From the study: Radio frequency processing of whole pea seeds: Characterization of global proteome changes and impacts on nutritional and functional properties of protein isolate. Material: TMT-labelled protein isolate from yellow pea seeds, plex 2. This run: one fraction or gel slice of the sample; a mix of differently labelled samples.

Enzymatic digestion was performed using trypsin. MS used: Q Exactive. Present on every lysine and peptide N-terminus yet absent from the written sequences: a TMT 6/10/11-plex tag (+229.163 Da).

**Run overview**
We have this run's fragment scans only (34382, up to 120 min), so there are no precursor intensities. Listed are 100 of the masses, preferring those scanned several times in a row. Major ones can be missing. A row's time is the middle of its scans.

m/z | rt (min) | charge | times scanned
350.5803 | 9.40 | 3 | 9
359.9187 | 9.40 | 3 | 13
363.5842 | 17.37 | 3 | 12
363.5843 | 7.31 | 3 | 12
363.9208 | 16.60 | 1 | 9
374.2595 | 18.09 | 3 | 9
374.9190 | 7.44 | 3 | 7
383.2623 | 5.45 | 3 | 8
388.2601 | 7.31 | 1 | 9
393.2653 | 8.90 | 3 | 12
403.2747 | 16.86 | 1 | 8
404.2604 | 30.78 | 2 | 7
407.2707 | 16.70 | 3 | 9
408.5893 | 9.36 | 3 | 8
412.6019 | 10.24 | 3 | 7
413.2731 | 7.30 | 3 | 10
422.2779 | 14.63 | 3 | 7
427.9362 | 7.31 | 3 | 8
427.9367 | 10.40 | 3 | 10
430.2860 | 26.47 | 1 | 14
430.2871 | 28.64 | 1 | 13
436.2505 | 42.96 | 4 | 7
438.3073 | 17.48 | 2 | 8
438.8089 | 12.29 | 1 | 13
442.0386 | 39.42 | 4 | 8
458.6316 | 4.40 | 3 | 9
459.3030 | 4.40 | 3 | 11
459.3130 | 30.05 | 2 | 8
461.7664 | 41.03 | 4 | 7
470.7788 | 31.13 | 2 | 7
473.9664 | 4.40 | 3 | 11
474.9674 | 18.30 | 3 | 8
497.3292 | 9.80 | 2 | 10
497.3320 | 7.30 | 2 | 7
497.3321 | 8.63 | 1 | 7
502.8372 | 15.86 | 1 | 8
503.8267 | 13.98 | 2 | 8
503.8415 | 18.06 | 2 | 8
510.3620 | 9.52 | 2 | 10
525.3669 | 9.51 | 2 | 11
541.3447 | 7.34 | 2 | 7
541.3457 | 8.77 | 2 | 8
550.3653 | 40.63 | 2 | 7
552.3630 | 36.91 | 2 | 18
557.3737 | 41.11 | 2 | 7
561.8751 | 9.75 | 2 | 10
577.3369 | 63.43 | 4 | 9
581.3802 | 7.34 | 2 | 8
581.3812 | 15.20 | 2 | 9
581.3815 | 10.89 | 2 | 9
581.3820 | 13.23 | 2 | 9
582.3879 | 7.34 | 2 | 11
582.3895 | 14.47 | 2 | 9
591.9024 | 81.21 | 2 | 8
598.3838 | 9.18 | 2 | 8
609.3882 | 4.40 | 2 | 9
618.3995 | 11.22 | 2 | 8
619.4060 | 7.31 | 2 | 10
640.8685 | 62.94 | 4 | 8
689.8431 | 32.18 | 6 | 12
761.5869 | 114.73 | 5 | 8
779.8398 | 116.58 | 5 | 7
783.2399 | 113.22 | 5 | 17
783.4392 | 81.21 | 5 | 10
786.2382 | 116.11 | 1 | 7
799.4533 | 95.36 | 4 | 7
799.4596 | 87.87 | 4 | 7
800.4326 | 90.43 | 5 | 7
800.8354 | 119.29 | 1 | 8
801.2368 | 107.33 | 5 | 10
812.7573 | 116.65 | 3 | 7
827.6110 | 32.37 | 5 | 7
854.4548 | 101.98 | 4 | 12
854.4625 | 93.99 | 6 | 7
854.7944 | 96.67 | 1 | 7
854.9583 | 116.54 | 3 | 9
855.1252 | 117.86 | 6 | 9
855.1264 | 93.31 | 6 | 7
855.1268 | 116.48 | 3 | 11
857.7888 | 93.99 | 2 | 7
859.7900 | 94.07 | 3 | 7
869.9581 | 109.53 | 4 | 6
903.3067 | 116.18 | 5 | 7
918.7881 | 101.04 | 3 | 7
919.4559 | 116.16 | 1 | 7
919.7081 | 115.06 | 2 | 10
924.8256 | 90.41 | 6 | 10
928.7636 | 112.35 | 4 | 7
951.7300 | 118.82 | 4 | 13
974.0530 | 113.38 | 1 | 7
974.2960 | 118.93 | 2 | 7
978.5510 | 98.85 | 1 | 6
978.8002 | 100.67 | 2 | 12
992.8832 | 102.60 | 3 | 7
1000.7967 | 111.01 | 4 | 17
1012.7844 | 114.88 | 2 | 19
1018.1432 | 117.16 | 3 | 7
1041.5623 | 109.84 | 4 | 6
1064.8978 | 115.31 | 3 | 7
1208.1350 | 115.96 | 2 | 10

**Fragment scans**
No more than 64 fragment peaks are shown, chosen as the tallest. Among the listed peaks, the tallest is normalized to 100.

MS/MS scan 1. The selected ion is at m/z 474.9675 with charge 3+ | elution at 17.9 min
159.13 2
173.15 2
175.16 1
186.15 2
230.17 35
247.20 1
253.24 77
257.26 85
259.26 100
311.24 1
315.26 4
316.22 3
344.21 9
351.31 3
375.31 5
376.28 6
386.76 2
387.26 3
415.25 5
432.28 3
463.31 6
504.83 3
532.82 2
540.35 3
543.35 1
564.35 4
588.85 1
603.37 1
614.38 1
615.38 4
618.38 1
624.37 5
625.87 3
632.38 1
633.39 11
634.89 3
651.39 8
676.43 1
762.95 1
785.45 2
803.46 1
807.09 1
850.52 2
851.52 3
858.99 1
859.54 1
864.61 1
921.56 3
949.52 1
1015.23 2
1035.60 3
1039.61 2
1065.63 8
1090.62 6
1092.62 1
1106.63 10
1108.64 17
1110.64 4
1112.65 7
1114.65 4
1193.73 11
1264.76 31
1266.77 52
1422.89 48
Best hit: NAKSTSK
Estimated probability: 90%
Ion assignments:
159.13 2 n/a
173.15 2 n/a
175.16 1 n/a
186.15 2 n/a
230.17 35 intact tag
247.20 1 n/a
253.24 77 n/a
257.26 85 n/a
259.26 100 n/a
311.24 1 n/a
315.26 4 n/a
316.22 3 a(1)
344.21 9 b(1)
351.31 3 n/a
375.31 5 n/a
376.28 6 y(1)
386.76 2 b(3)^2
387.26 3 a(2)
415.25 5 b(2)
432.28 3 n/a
463.31 6 y(2)
504.83 3 y(5)^2
532.82 2 n/a
540.35 3 y(6)^2
543.35 1 n/a
564.35 4 y(3)
588.85 1 n/a
603.37 1 n/a
614.38 1 n/a
615.38 4 n/a
618.38 1 n/a
624.37 5 n/a
625.87 3 n/a
632.38 1 n/a
633.39 11 n/a
634.89 3 n/a
651.39 8 y(4)
676.43 1 n/a
762.95 1 n/a
785.45 2 n/a
803.46 1 n/a
807.09 1 n/a
850.52 2 n/a
851.52 3 n/a
858.99 1 n/a
859.54 1 b(4)
864.61 1 n/a
921.56 3 n/a
949.52 1 n/a
1015.23 2 n/a
1035.60 3 n/a
1039.61 2 n/a
1065.63 8 n/a
1090.62 6 n/a
1092.62 1 n/a
1106.63 10 n/a
1108.64 17 n/a
1110.64 4 n/a
1112.65 7 n/a
1114.65 4 n/a
1193.73 11 n/a
1264.76 31 n/a
1266.77 52 n/a
1422.89 48 precursor

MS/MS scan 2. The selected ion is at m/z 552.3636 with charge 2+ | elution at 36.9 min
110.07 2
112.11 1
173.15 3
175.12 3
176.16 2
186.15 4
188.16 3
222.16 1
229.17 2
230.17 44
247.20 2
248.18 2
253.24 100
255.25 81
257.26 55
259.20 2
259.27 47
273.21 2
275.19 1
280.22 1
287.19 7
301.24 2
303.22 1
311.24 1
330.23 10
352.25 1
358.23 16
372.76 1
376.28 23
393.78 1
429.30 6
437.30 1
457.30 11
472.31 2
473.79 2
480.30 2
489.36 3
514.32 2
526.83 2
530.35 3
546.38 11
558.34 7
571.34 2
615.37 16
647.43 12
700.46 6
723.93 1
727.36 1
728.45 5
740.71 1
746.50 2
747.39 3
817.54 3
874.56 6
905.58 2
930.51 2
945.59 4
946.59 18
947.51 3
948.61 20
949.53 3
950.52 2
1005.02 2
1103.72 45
Best hit: GAVTGIK
Estimated probability: 50%
Lower-ranked matches: GAVTGLK (confidence 50%)
Mass alone cannot separate the I and L versions.
Ion assignments under the best match:
110.07 2 n/a
112.11 1 n/a
173.15 3 n/a
175.12 3 n/a
176.16 2 n/a
186.15 4 n/a
188.16 3 n/a
222.16 1 n/a
229.17 2 n/a
230.17 44 intact tag
247.20 2 n/a
248.18 2 n/a
253.24 100 n/a
255.25 81 n/a
257.26 55 n/a
259.20 2 a(1)
259.27 47 n/a
273.21 2 n/a
275.19 1 n/a
280.22 1 n/a
287.19 7 b(1)
301.24 2 n/a
303.22 1 n/a
311.24 1 n/a
330.23 10 a(2)
352.25 1 n/a
358.23 16 b(2)
372.76 1 n/a
376.28 23 y(1)
393.78 1 n/a
429.30 6 a(3)
437.30 1 n/a
457.30 11 b(3)
472.31 2 n/a
473.79 2 n/a
480.30 2 n/a
489.36 3 y(2)
514.32 2 n/a
526.83 2 n/a
530.35 3 a(4)
546.38 11 y(3)
558.34 7 b(4)
571.34 2 n/a
615.37 16 b(5)
647.43 12 y(4)
700.46 6 a(6)
723.93 1 n/a
727.36 1 n/a
728.45 5 b(6)
740.71 1 n/a
746.50 2 y(5)
747.39 3 n/a
817.54 3 y(6)
874.56 6 n/a
905.58 2 n/a
930.51 2 n/a
945.59 4 n/a
946.59 18 n/a
947.51 3 n/a
948.61 20 n/a
949.53 3 n/a
950.52 2 n/a
1005.02 2 n/a
1103.72 45 precursor

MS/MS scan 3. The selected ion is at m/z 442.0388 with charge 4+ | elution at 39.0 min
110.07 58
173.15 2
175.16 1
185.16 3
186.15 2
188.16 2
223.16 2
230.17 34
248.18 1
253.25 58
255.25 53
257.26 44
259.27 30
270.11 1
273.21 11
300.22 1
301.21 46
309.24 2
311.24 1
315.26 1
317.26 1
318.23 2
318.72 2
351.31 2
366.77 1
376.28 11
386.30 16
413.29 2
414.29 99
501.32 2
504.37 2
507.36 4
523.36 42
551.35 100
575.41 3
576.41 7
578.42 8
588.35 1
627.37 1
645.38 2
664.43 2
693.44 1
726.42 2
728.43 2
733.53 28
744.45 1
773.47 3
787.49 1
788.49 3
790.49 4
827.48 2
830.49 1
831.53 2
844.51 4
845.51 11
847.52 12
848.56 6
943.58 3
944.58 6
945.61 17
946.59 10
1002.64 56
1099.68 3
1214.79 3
Best hit: ALHIVGPDKK
Estimated probability: 99%
Ion assignments:
110.07 58 imm(H)
173.15 2 n/a
175.16 1 n/a
185.16 3 n/a
186.15 2 n/a
188.16 2 n/a
223.16 2 n/a
230.17 34 intact tag
248.18 1 n/a
253.25 58 n/a
255.25 53 n/a
257.26 44 n/a
259.27 30 n/a
270.11 1 GPD internal
273.21 11 a(1)
300.22 1 n/a
301.21 46 b(1)
309.24 2 n/a
311.24 1 n/a
315.26 1 n/a
317.26 1 n/a
318.23 2 n/a
318.72 2 n/a
351.31 2 n/a
366.77 1 n/a
376.28 11 y(1)
386.30 16 a(2)
413.29 2 n/a
414.29 99 b(2)
501.32 2 n/a
504.37 2 n/a
507.36 4 n/a
523.36 42 a(3)
551.35 100 b(3)
575.41 3 n/a
576.41 7 n/a
578.42 8 n/a
588.35 1 n/a
627.37 1 GPDK internal
645.38 2 n/a
664.43 2 b(4)
693.44 1 n/a
726.42 2 n/a
728.43 2 n/a
733.53 28 y(2)
744.45 1 n/a
773.47 3 n/a
787.49 1 n/a
788.49 3 n/a
790.49 4 n/a
827.48 2 n/a
830.49 1 n/a
831.53 2 y(3)-NH3
844.51 4 n/a
845.51 11 n/a
847.52 12 n/a
848.56 6 y(3)
943.58 3 n/a
944.58 6 n/a
945.61 17 y(4)
946.59 10 n/a
1002.64 56 y(5)
1099.68 3 n/a
1214.79 3 y(7)

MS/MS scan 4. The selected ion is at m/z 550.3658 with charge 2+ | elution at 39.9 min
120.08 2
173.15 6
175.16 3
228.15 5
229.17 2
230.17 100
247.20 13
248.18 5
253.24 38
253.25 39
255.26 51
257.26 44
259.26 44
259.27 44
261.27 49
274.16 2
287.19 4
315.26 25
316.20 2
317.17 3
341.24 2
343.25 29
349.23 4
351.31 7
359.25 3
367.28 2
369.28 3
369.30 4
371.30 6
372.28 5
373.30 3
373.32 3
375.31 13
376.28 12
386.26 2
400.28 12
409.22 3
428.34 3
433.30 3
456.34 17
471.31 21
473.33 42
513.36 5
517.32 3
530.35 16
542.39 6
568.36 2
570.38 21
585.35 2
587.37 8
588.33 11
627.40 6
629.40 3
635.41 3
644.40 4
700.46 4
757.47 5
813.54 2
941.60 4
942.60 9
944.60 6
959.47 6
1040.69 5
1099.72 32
Best hit: LGPLGGK
Estimated probability: 80%
Ion assignments:
120.08 2 n/a
173.15 6 n/a
175.16 3 n/a
228.15 5 n/a
229.17 2 n/a
230.17 100 intact tag
247.20 13 n/a
248.18 5 n/a
253.24 38 n/a
253.25 39 n/a
255.26 51 n/a
257.26 44 n/a
259.26 44 n/a
259.27 44 n/a
261.27 49 n/a
274.16 2 n/a
287.19 4 n/a
315.26 25 a(1)
316.20 2 n/a
317.17 3 n/a
341.24 2 n/a
343.25 29 b(1)
349.23 4 n/a
351.31 7 n/a
359.25 3 y(1)-NH3
367.28 2 n/a
369.28 3 n/a
369.30 4 n/a
371.30 6 n/a
372.28 5 a(2)
373.30 3 n/a
373.32 3 n/a
375.31 13 n/a
376.28 12 y(1)
386.26 2 n/a
400.28 12 b(2)
409.22 3 n/a
428.34 3 n/a
433.30 3 y(2)
456.34 17 n/a
471.31 21 n/a
473.33 42 n/a
513.36 5 n/a
517.32 3 n/a
530.35 16 n/a
542.39 6 n/a
568.36 2 n/a
570.38 21 n/a
585.35 2 n/a
587.37 8 n/a
588.33 11 n/a
627.40 6 n/a
629.40 3 n/a
635.41 3 n/a
644.40 4 n/a
700.46 4 y(5)
757.47 5 y(6)
813.54 2 n/a
941.60 4 n/a
942.60 9 n/a
944.60 6 n/a
959.47 6 n/a
1040.69 5 n/a
1099.72 32 precursor

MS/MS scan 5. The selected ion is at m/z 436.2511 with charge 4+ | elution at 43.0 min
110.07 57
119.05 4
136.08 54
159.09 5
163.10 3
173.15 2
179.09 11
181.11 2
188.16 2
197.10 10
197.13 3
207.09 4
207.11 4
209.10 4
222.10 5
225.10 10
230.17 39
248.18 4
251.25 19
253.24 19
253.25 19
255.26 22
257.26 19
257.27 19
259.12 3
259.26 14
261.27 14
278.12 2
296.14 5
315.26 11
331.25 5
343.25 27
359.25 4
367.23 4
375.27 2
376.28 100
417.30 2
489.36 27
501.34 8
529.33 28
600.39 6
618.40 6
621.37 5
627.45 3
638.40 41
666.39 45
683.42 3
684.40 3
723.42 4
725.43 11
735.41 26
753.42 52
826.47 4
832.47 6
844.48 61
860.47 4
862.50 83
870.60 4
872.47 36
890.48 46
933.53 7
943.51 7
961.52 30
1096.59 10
Best hit: LWHSHAYEIK
Estimated probability: 99%
Ion assignments:
110.07 57 imm(H)
119.05 4 n/a
136.08 54 imm(Y)
159.09 5 imm(W)
163.10 3 n/a
173.15 2 n/a
179.09 11 n/a
181.11 2 HA-CO internal
188.16 2 n/a
197.10 10 HS-CO internal
197.13 3 n/a
207.09 4 HS-H2O internal
207.11 4 n/a
209.10 4 HA internal
222.10 5 n/a
225.10 10 HS internal
230.17 39 intact tag
248.18 4 n/a
251.25 19 n/a
253.24 19 n/a
253.25 19 n/a
255.26 22 n/a
257.26 19 n/a
257.27 19 n/a
259.12 3 n/a
259.26 14 n/a
261.27 14 n/a
278.12 2 SHA-H2O internal
296.14 5 SHA internal
315.26 11 a(1)
331.25 5 n/a
343.25 27 b(1)
359.25 4 y(1)-NH3
367.23 4 n/a
375.27 2 n/a
376.28 100 y(1)
417.30 2 n/a
489.36 27 y(2)
501.34 8 a(2)
529.33 28 b(2)
600.39 6 y(3)-H2O
618.40 6 y(3)
621.37 5 n/a
627.45 3 n/a
638.40 41 a(3)
666.39 45 b(3)
683.42 3 n/a
684.40 3 n/a
723.42 4 n/a
725.43 11 a(4)
735.41 26 b(4)-H2O
753.42 52 b(4)
826.47 4 n/a
832.47 6 n/a
844.48 61 n/a
860.47 4 n/a
862.50 83 n/a
870.60 4 n/a
872.47 36 b(5)-H2O
890.48 46 b(5)
933.53 7 a(6)
943.51 7 b(6)-H2O
961.52 30 b(6)
1096.59 10 n/a

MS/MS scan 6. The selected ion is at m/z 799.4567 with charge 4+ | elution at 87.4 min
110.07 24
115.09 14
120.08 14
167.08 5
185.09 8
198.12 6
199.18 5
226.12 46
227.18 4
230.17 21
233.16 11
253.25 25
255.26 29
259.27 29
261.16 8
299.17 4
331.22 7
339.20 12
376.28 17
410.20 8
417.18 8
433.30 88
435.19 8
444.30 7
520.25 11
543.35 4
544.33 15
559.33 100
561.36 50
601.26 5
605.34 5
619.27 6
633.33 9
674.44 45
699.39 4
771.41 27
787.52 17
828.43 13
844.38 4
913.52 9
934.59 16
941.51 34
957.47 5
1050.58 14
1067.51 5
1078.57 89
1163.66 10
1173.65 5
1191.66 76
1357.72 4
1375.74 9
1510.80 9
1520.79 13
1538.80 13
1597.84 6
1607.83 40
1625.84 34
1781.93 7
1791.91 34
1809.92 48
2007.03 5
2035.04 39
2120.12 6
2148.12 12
Best hit: TIDPN(deam)GLHLPSYSPSPQLIFIIQGK
Estimated probability: 98%
Ion assignments:
110.07 24 imm(H)
115.09 14 n/a
120.08 14 imm(F)
167.08 5 PS-H2O internal
185.09 8 PS internal
198.12 6 PQ-CO internal
199.18 5 LI-CO internal
226.12 46 PQ internal
227.18 4 LI internal
230.17 21 intact tag
233.16 11 IF-CO internal
253.25 25 n/a
255.26 29 n/a
259.27 29 n/a
261.16 8 IF internal
299.17 4 IQG internal
331.22 7 b(1)
339.20 12 PQL internal
376.28 17 y(1)
410.20 8 PSPQ internal
417.18 8 n/a
433.30 88 y(2)
435.19 8 PSYS internal
444.30 7 b(2)
520.25 11 PN(deam)GLH internal
543.35 4 y(3)-H2O
544.33 15 y(3)-NH3
559.33 100 b(3)
561.36 50 y(3)
601.26 5 n/a
605.34 5 n/a
619.27 6 PSYSPS internal
633.33 9 PN(deam)GLHL internal
674.44 45 y(4)
699.39 4 n/a
771.41 27 b(5)
787.52 17 y(5)
828.43 13 b(6)
844.38 4 n/a
913.52 9 a(7)
934.59 16 y(6)
941.51 34 b(7)
957.47 5 n/a
1050.58 14 a(8)
1067.51 5 n/a
1078.57 89 b(8)
1163.66 10 a(9)
1173.65 5 b(9)-H2O
1191.66 76 b(9)
1357.72 4 b(11)-H2O
1375.74 9 b(11)
1510.80 9 a(12)
1520.79 13 b(12)-H2O
1538.80 13 b(12)
1597.84 6 a(13)
1607.83 40 b(13)-H2O
1625.84 34 b(13)
1781.93 7 a(15)
1791.91 34 b(15)-H2O
1809.92 48 b(15)
2007.03 5 a(17)
2035.04 39 b(17)
2120.12 6 a(18)
2148.12 12 b(18)

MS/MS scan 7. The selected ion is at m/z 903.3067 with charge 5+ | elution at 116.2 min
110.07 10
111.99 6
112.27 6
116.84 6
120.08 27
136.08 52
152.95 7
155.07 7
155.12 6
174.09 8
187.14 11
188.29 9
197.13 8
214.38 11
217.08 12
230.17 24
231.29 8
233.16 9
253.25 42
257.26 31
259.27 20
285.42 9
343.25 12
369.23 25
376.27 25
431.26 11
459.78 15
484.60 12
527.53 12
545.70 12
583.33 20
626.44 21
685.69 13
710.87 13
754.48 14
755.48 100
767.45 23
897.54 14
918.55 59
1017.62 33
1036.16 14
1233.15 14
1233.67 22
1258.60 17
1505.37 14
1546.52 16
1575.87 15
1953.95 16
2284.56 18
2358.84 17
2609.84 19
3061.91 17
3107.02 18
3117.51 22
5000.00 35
Best hit: LIGLEYVISENLFLTLPDEEKPLWHSHLYEVK
Estimated probability: 90%
Ion assignments:
110.07 10 imm(H)
111.99 6 n/a
112.27 6 n/a
116.84 6 n/a
120.08 27 imm(F)
136.08 52 imm(Y)
152.95 7 n/a
155.07 7 n/a
155.12 6 n/a
174.09 8 n/a
187.14 11 n/a
188.29 9 n/a
197.13 8 n/a
214.38 11 n/a
217.08 12 n/a
230.17 24 intact tag
231.29 8 n/a
233.16 9 n/a
253.25 42 n/a
257.26 31 n/a
259.27 20 n/a
285.42 9 n/a
343.25 12 b(1)
369.23 25 n/a
376.27 25 y(1)
431.26 11 n/a
459.78 15 n/a
484.60 12 n/a
527.53 12 n/a
545.70 12 n/a
583.33 20 n/a
626.44 21 b(4)
685.69 13 n/a
710.87 13 n/a
754.48 14 KPLW internal
755.48 100 b(5)
767.45 23 y(4)
897.54 14 n/a
918.55 59 b(6)
1017.62 33 b(7)
1036.16 14 n/a
1233.15 14 y(16)^2
1233.67 22 n/a
1258.60 17 n/a
1505.37 14 n/a
1546.52 16 n/a
1575.87 15 n/a
1953.95 16 n/a
2284.56 18 n/a
2358.84 17 n/a
2609.84 19 n/a
3061.91 17 n/a
3107.02 18 n/a
3117.51 22 n/a
5000.00 35 n/a

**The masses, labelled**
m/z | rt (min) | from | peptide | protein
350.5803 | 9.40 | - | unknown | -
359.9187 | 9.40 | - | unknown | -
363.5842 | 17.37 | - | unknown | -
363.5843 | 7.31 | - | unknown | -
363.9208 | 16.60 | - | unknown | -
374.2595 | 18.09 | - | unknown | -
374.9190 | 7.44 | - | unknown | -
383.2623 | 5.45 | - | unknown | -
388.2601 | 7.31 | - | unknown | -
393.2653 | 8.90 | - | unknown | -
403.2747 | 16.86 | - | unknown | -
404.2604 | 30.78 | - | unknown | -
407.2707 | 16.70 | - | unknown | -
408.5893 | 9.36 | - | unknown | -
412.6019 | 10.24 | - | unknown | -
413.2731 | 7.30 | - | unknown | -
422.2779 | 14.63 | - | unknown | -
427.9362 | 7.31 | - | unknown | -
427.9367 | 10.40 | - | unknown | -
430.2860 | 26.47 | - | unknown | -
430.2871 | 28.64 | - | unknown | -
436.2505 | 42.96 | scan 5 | LWHSHAYEIK | Oil body-associated protein 2A (A0A9D5BQ22)
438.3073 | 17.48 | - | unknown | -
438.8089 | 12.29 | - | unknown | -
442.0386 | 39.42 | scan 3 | ALHIVGPDKK | thioredoxin-dependent peroxiredoxin (A0A9D4ZWX1)
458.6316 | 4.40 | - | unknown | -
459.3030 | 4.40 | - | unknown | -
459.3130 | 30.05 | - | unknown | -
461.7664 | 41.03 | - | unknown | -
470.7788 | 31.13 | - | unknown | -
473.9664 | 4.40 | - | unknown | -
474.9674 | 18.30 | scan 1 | NAKSTSK | Vicilin (P13918)
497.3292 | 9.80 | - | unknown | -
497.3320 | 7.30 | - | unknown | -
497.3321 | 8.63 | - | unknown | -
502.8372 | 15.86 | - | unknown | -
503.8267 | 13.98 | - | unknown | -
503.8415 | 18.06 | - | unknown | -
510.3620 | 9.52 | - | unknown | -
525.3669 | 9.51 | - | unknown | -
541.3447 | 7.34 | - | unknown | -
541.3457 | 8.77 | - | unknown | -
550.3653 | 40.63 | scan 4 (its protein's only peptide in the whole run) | LGPLGGK (uncertain) | Copper ion binding protein (A0A9D4XBP5), if the peptide is right (rests on one peptide)
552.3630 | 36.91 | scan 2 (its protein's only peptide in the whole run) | GAVTGIK (I or L uncertain) | WD repeat-containing protein ATCSA-1 (A0A9D4WMA8) (rests on one peptide)
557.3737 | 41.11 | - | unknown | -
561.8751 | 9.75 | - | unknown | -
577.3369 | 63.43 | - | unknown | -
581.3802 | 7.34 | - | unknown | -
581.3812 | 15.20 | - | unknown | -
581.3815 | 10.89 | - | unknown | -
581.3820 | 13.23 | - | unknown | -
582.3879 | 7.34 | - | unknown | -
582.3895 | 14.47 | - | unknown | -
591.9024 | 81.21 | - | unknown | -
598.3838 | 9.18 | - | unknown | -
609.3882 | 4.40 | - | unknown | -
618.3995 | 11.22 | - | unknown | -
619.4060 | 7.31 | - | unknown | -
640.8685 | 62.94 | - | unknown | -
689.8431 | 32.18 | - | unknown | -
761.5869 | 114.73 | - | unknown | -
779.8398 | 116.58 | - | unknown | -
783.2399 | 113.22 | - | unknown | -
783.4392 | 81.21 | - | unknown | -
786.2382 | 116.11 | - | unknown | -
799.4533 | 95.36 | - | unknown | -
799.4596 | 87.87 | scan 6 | TIDPN(deam)GLHLPSYSPSPQLIFIIQGK | Cupin type-1 domain-containing protein (A0A9D4W9W0)
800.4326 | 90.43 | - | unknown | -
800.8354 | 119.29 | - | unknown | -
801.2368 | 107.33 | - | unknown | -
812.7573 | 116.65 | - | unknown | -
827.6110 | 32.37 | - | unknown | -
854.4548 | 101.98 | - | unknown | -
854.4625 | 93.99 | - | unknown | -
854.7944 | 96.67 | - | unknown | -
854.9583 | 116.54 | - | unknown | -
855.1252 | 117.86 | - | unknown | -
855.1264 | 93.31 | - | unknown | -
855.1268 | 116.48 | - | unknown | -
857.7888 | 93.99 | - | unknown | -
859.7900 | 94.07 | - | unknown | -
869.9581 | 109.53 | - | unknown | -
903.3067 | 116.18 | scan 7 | LIGLEYVISENLFLTLPDEEKPLWHSHLYEVK | Oil body-associated protein 1A (A0A9D4WRN6)
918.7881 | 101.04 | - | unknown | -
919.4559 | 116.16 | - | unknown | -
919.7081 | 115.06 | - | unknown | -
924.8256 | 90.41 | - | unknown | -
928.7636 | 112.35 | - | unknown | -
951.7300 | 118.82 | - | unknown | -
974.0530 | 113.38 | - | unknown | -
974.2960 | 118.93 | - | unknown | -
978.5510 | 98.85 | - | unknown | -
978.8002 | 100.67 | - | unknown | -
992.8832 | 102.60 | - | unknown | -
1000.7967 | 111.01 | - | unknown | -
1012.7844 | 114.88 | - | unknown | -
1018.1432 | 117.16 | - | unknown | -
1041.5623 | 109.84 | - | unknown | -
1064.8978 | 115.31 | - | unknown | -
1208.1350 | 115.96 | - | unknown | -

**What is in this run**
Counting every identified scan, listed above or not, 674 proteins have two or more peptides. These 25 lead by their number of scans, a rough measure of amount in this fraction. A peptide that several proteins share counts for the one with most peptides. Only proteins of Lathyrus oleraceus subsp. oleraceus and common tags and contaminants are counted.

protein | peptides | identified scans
Convicilin (cvc, Q9M3X6) | 70 | 282
Vicilin 47k (vc-2, D3VNE0) | 66 | 246
Vicilin (P13918) | 83 | 221
Legumin A (LEGA, P02857) | 38 | 148
Cupin type-1 domain-containing protein (KIW84_063801, A0A9D4W9W0) | 26 | 141
Cupin type-1 domain-containing protein (KIW84_050650, A0A9D5AEW2) | 28 | 118
p54 protein (p54, O49927) | 29 | 112
Cupin type-1 domain-containing protein (KIW84_032049, A0A9D4XTC5) | 35 | 110
Legumin J (LEGJ, P05692) | 35 | 103
Albumin-2 (P08688) | 21 | 79
Seed linoleate 9S-lipoxygenase-3 (LOX1.3, P09918) | 30 | 64
Seed linoleate 9S-lipoxygenase-2 (LOX1.2, P14856) | 26 | 59
Cupin type-1 domain-containing protein (KIW84_061704, A0A9D4W4Y0) | 12 | 52
Lectin (LECA, P02867) | 10 | 51
Elongation factor 1-alpha (Q41011) | 19 | 49
Seed biotin-containing protein SBP65 (SBP65, Q41060) | 11 | 46
NADPH-dependent aldehyde reductase 1 (KIW84_040221, A0A9D4X4R2) | 9 | 46
Cupin type-1 domain-containing protein (KIW84_024656, A0A9D5BCZ9) | 22 | 39
Alcohol dehydrogenase 1 (P12886) | 18 | 36
Cupin type-1 domain-containing protein (KIW84_056028, A0A9D4X1R0) | 13 | 35
Heat shock protein hsp70 (hsp70, Q40980) | 18 | 34
Seed biotin-containing protein SBP65 (KIW84_057599, A0A9D4X1H4) | 6 | 32
dihydropyrimidinase (KIW84_020585, A0A9D4Y6S0) | 15 | 31
Aminopeptidase (KIW84_051242, A0A9D4WJM1) | 19 | 30
Protein disulfide-isomerase (KIW84_052612, A0A9D4WP68) | 13 | 29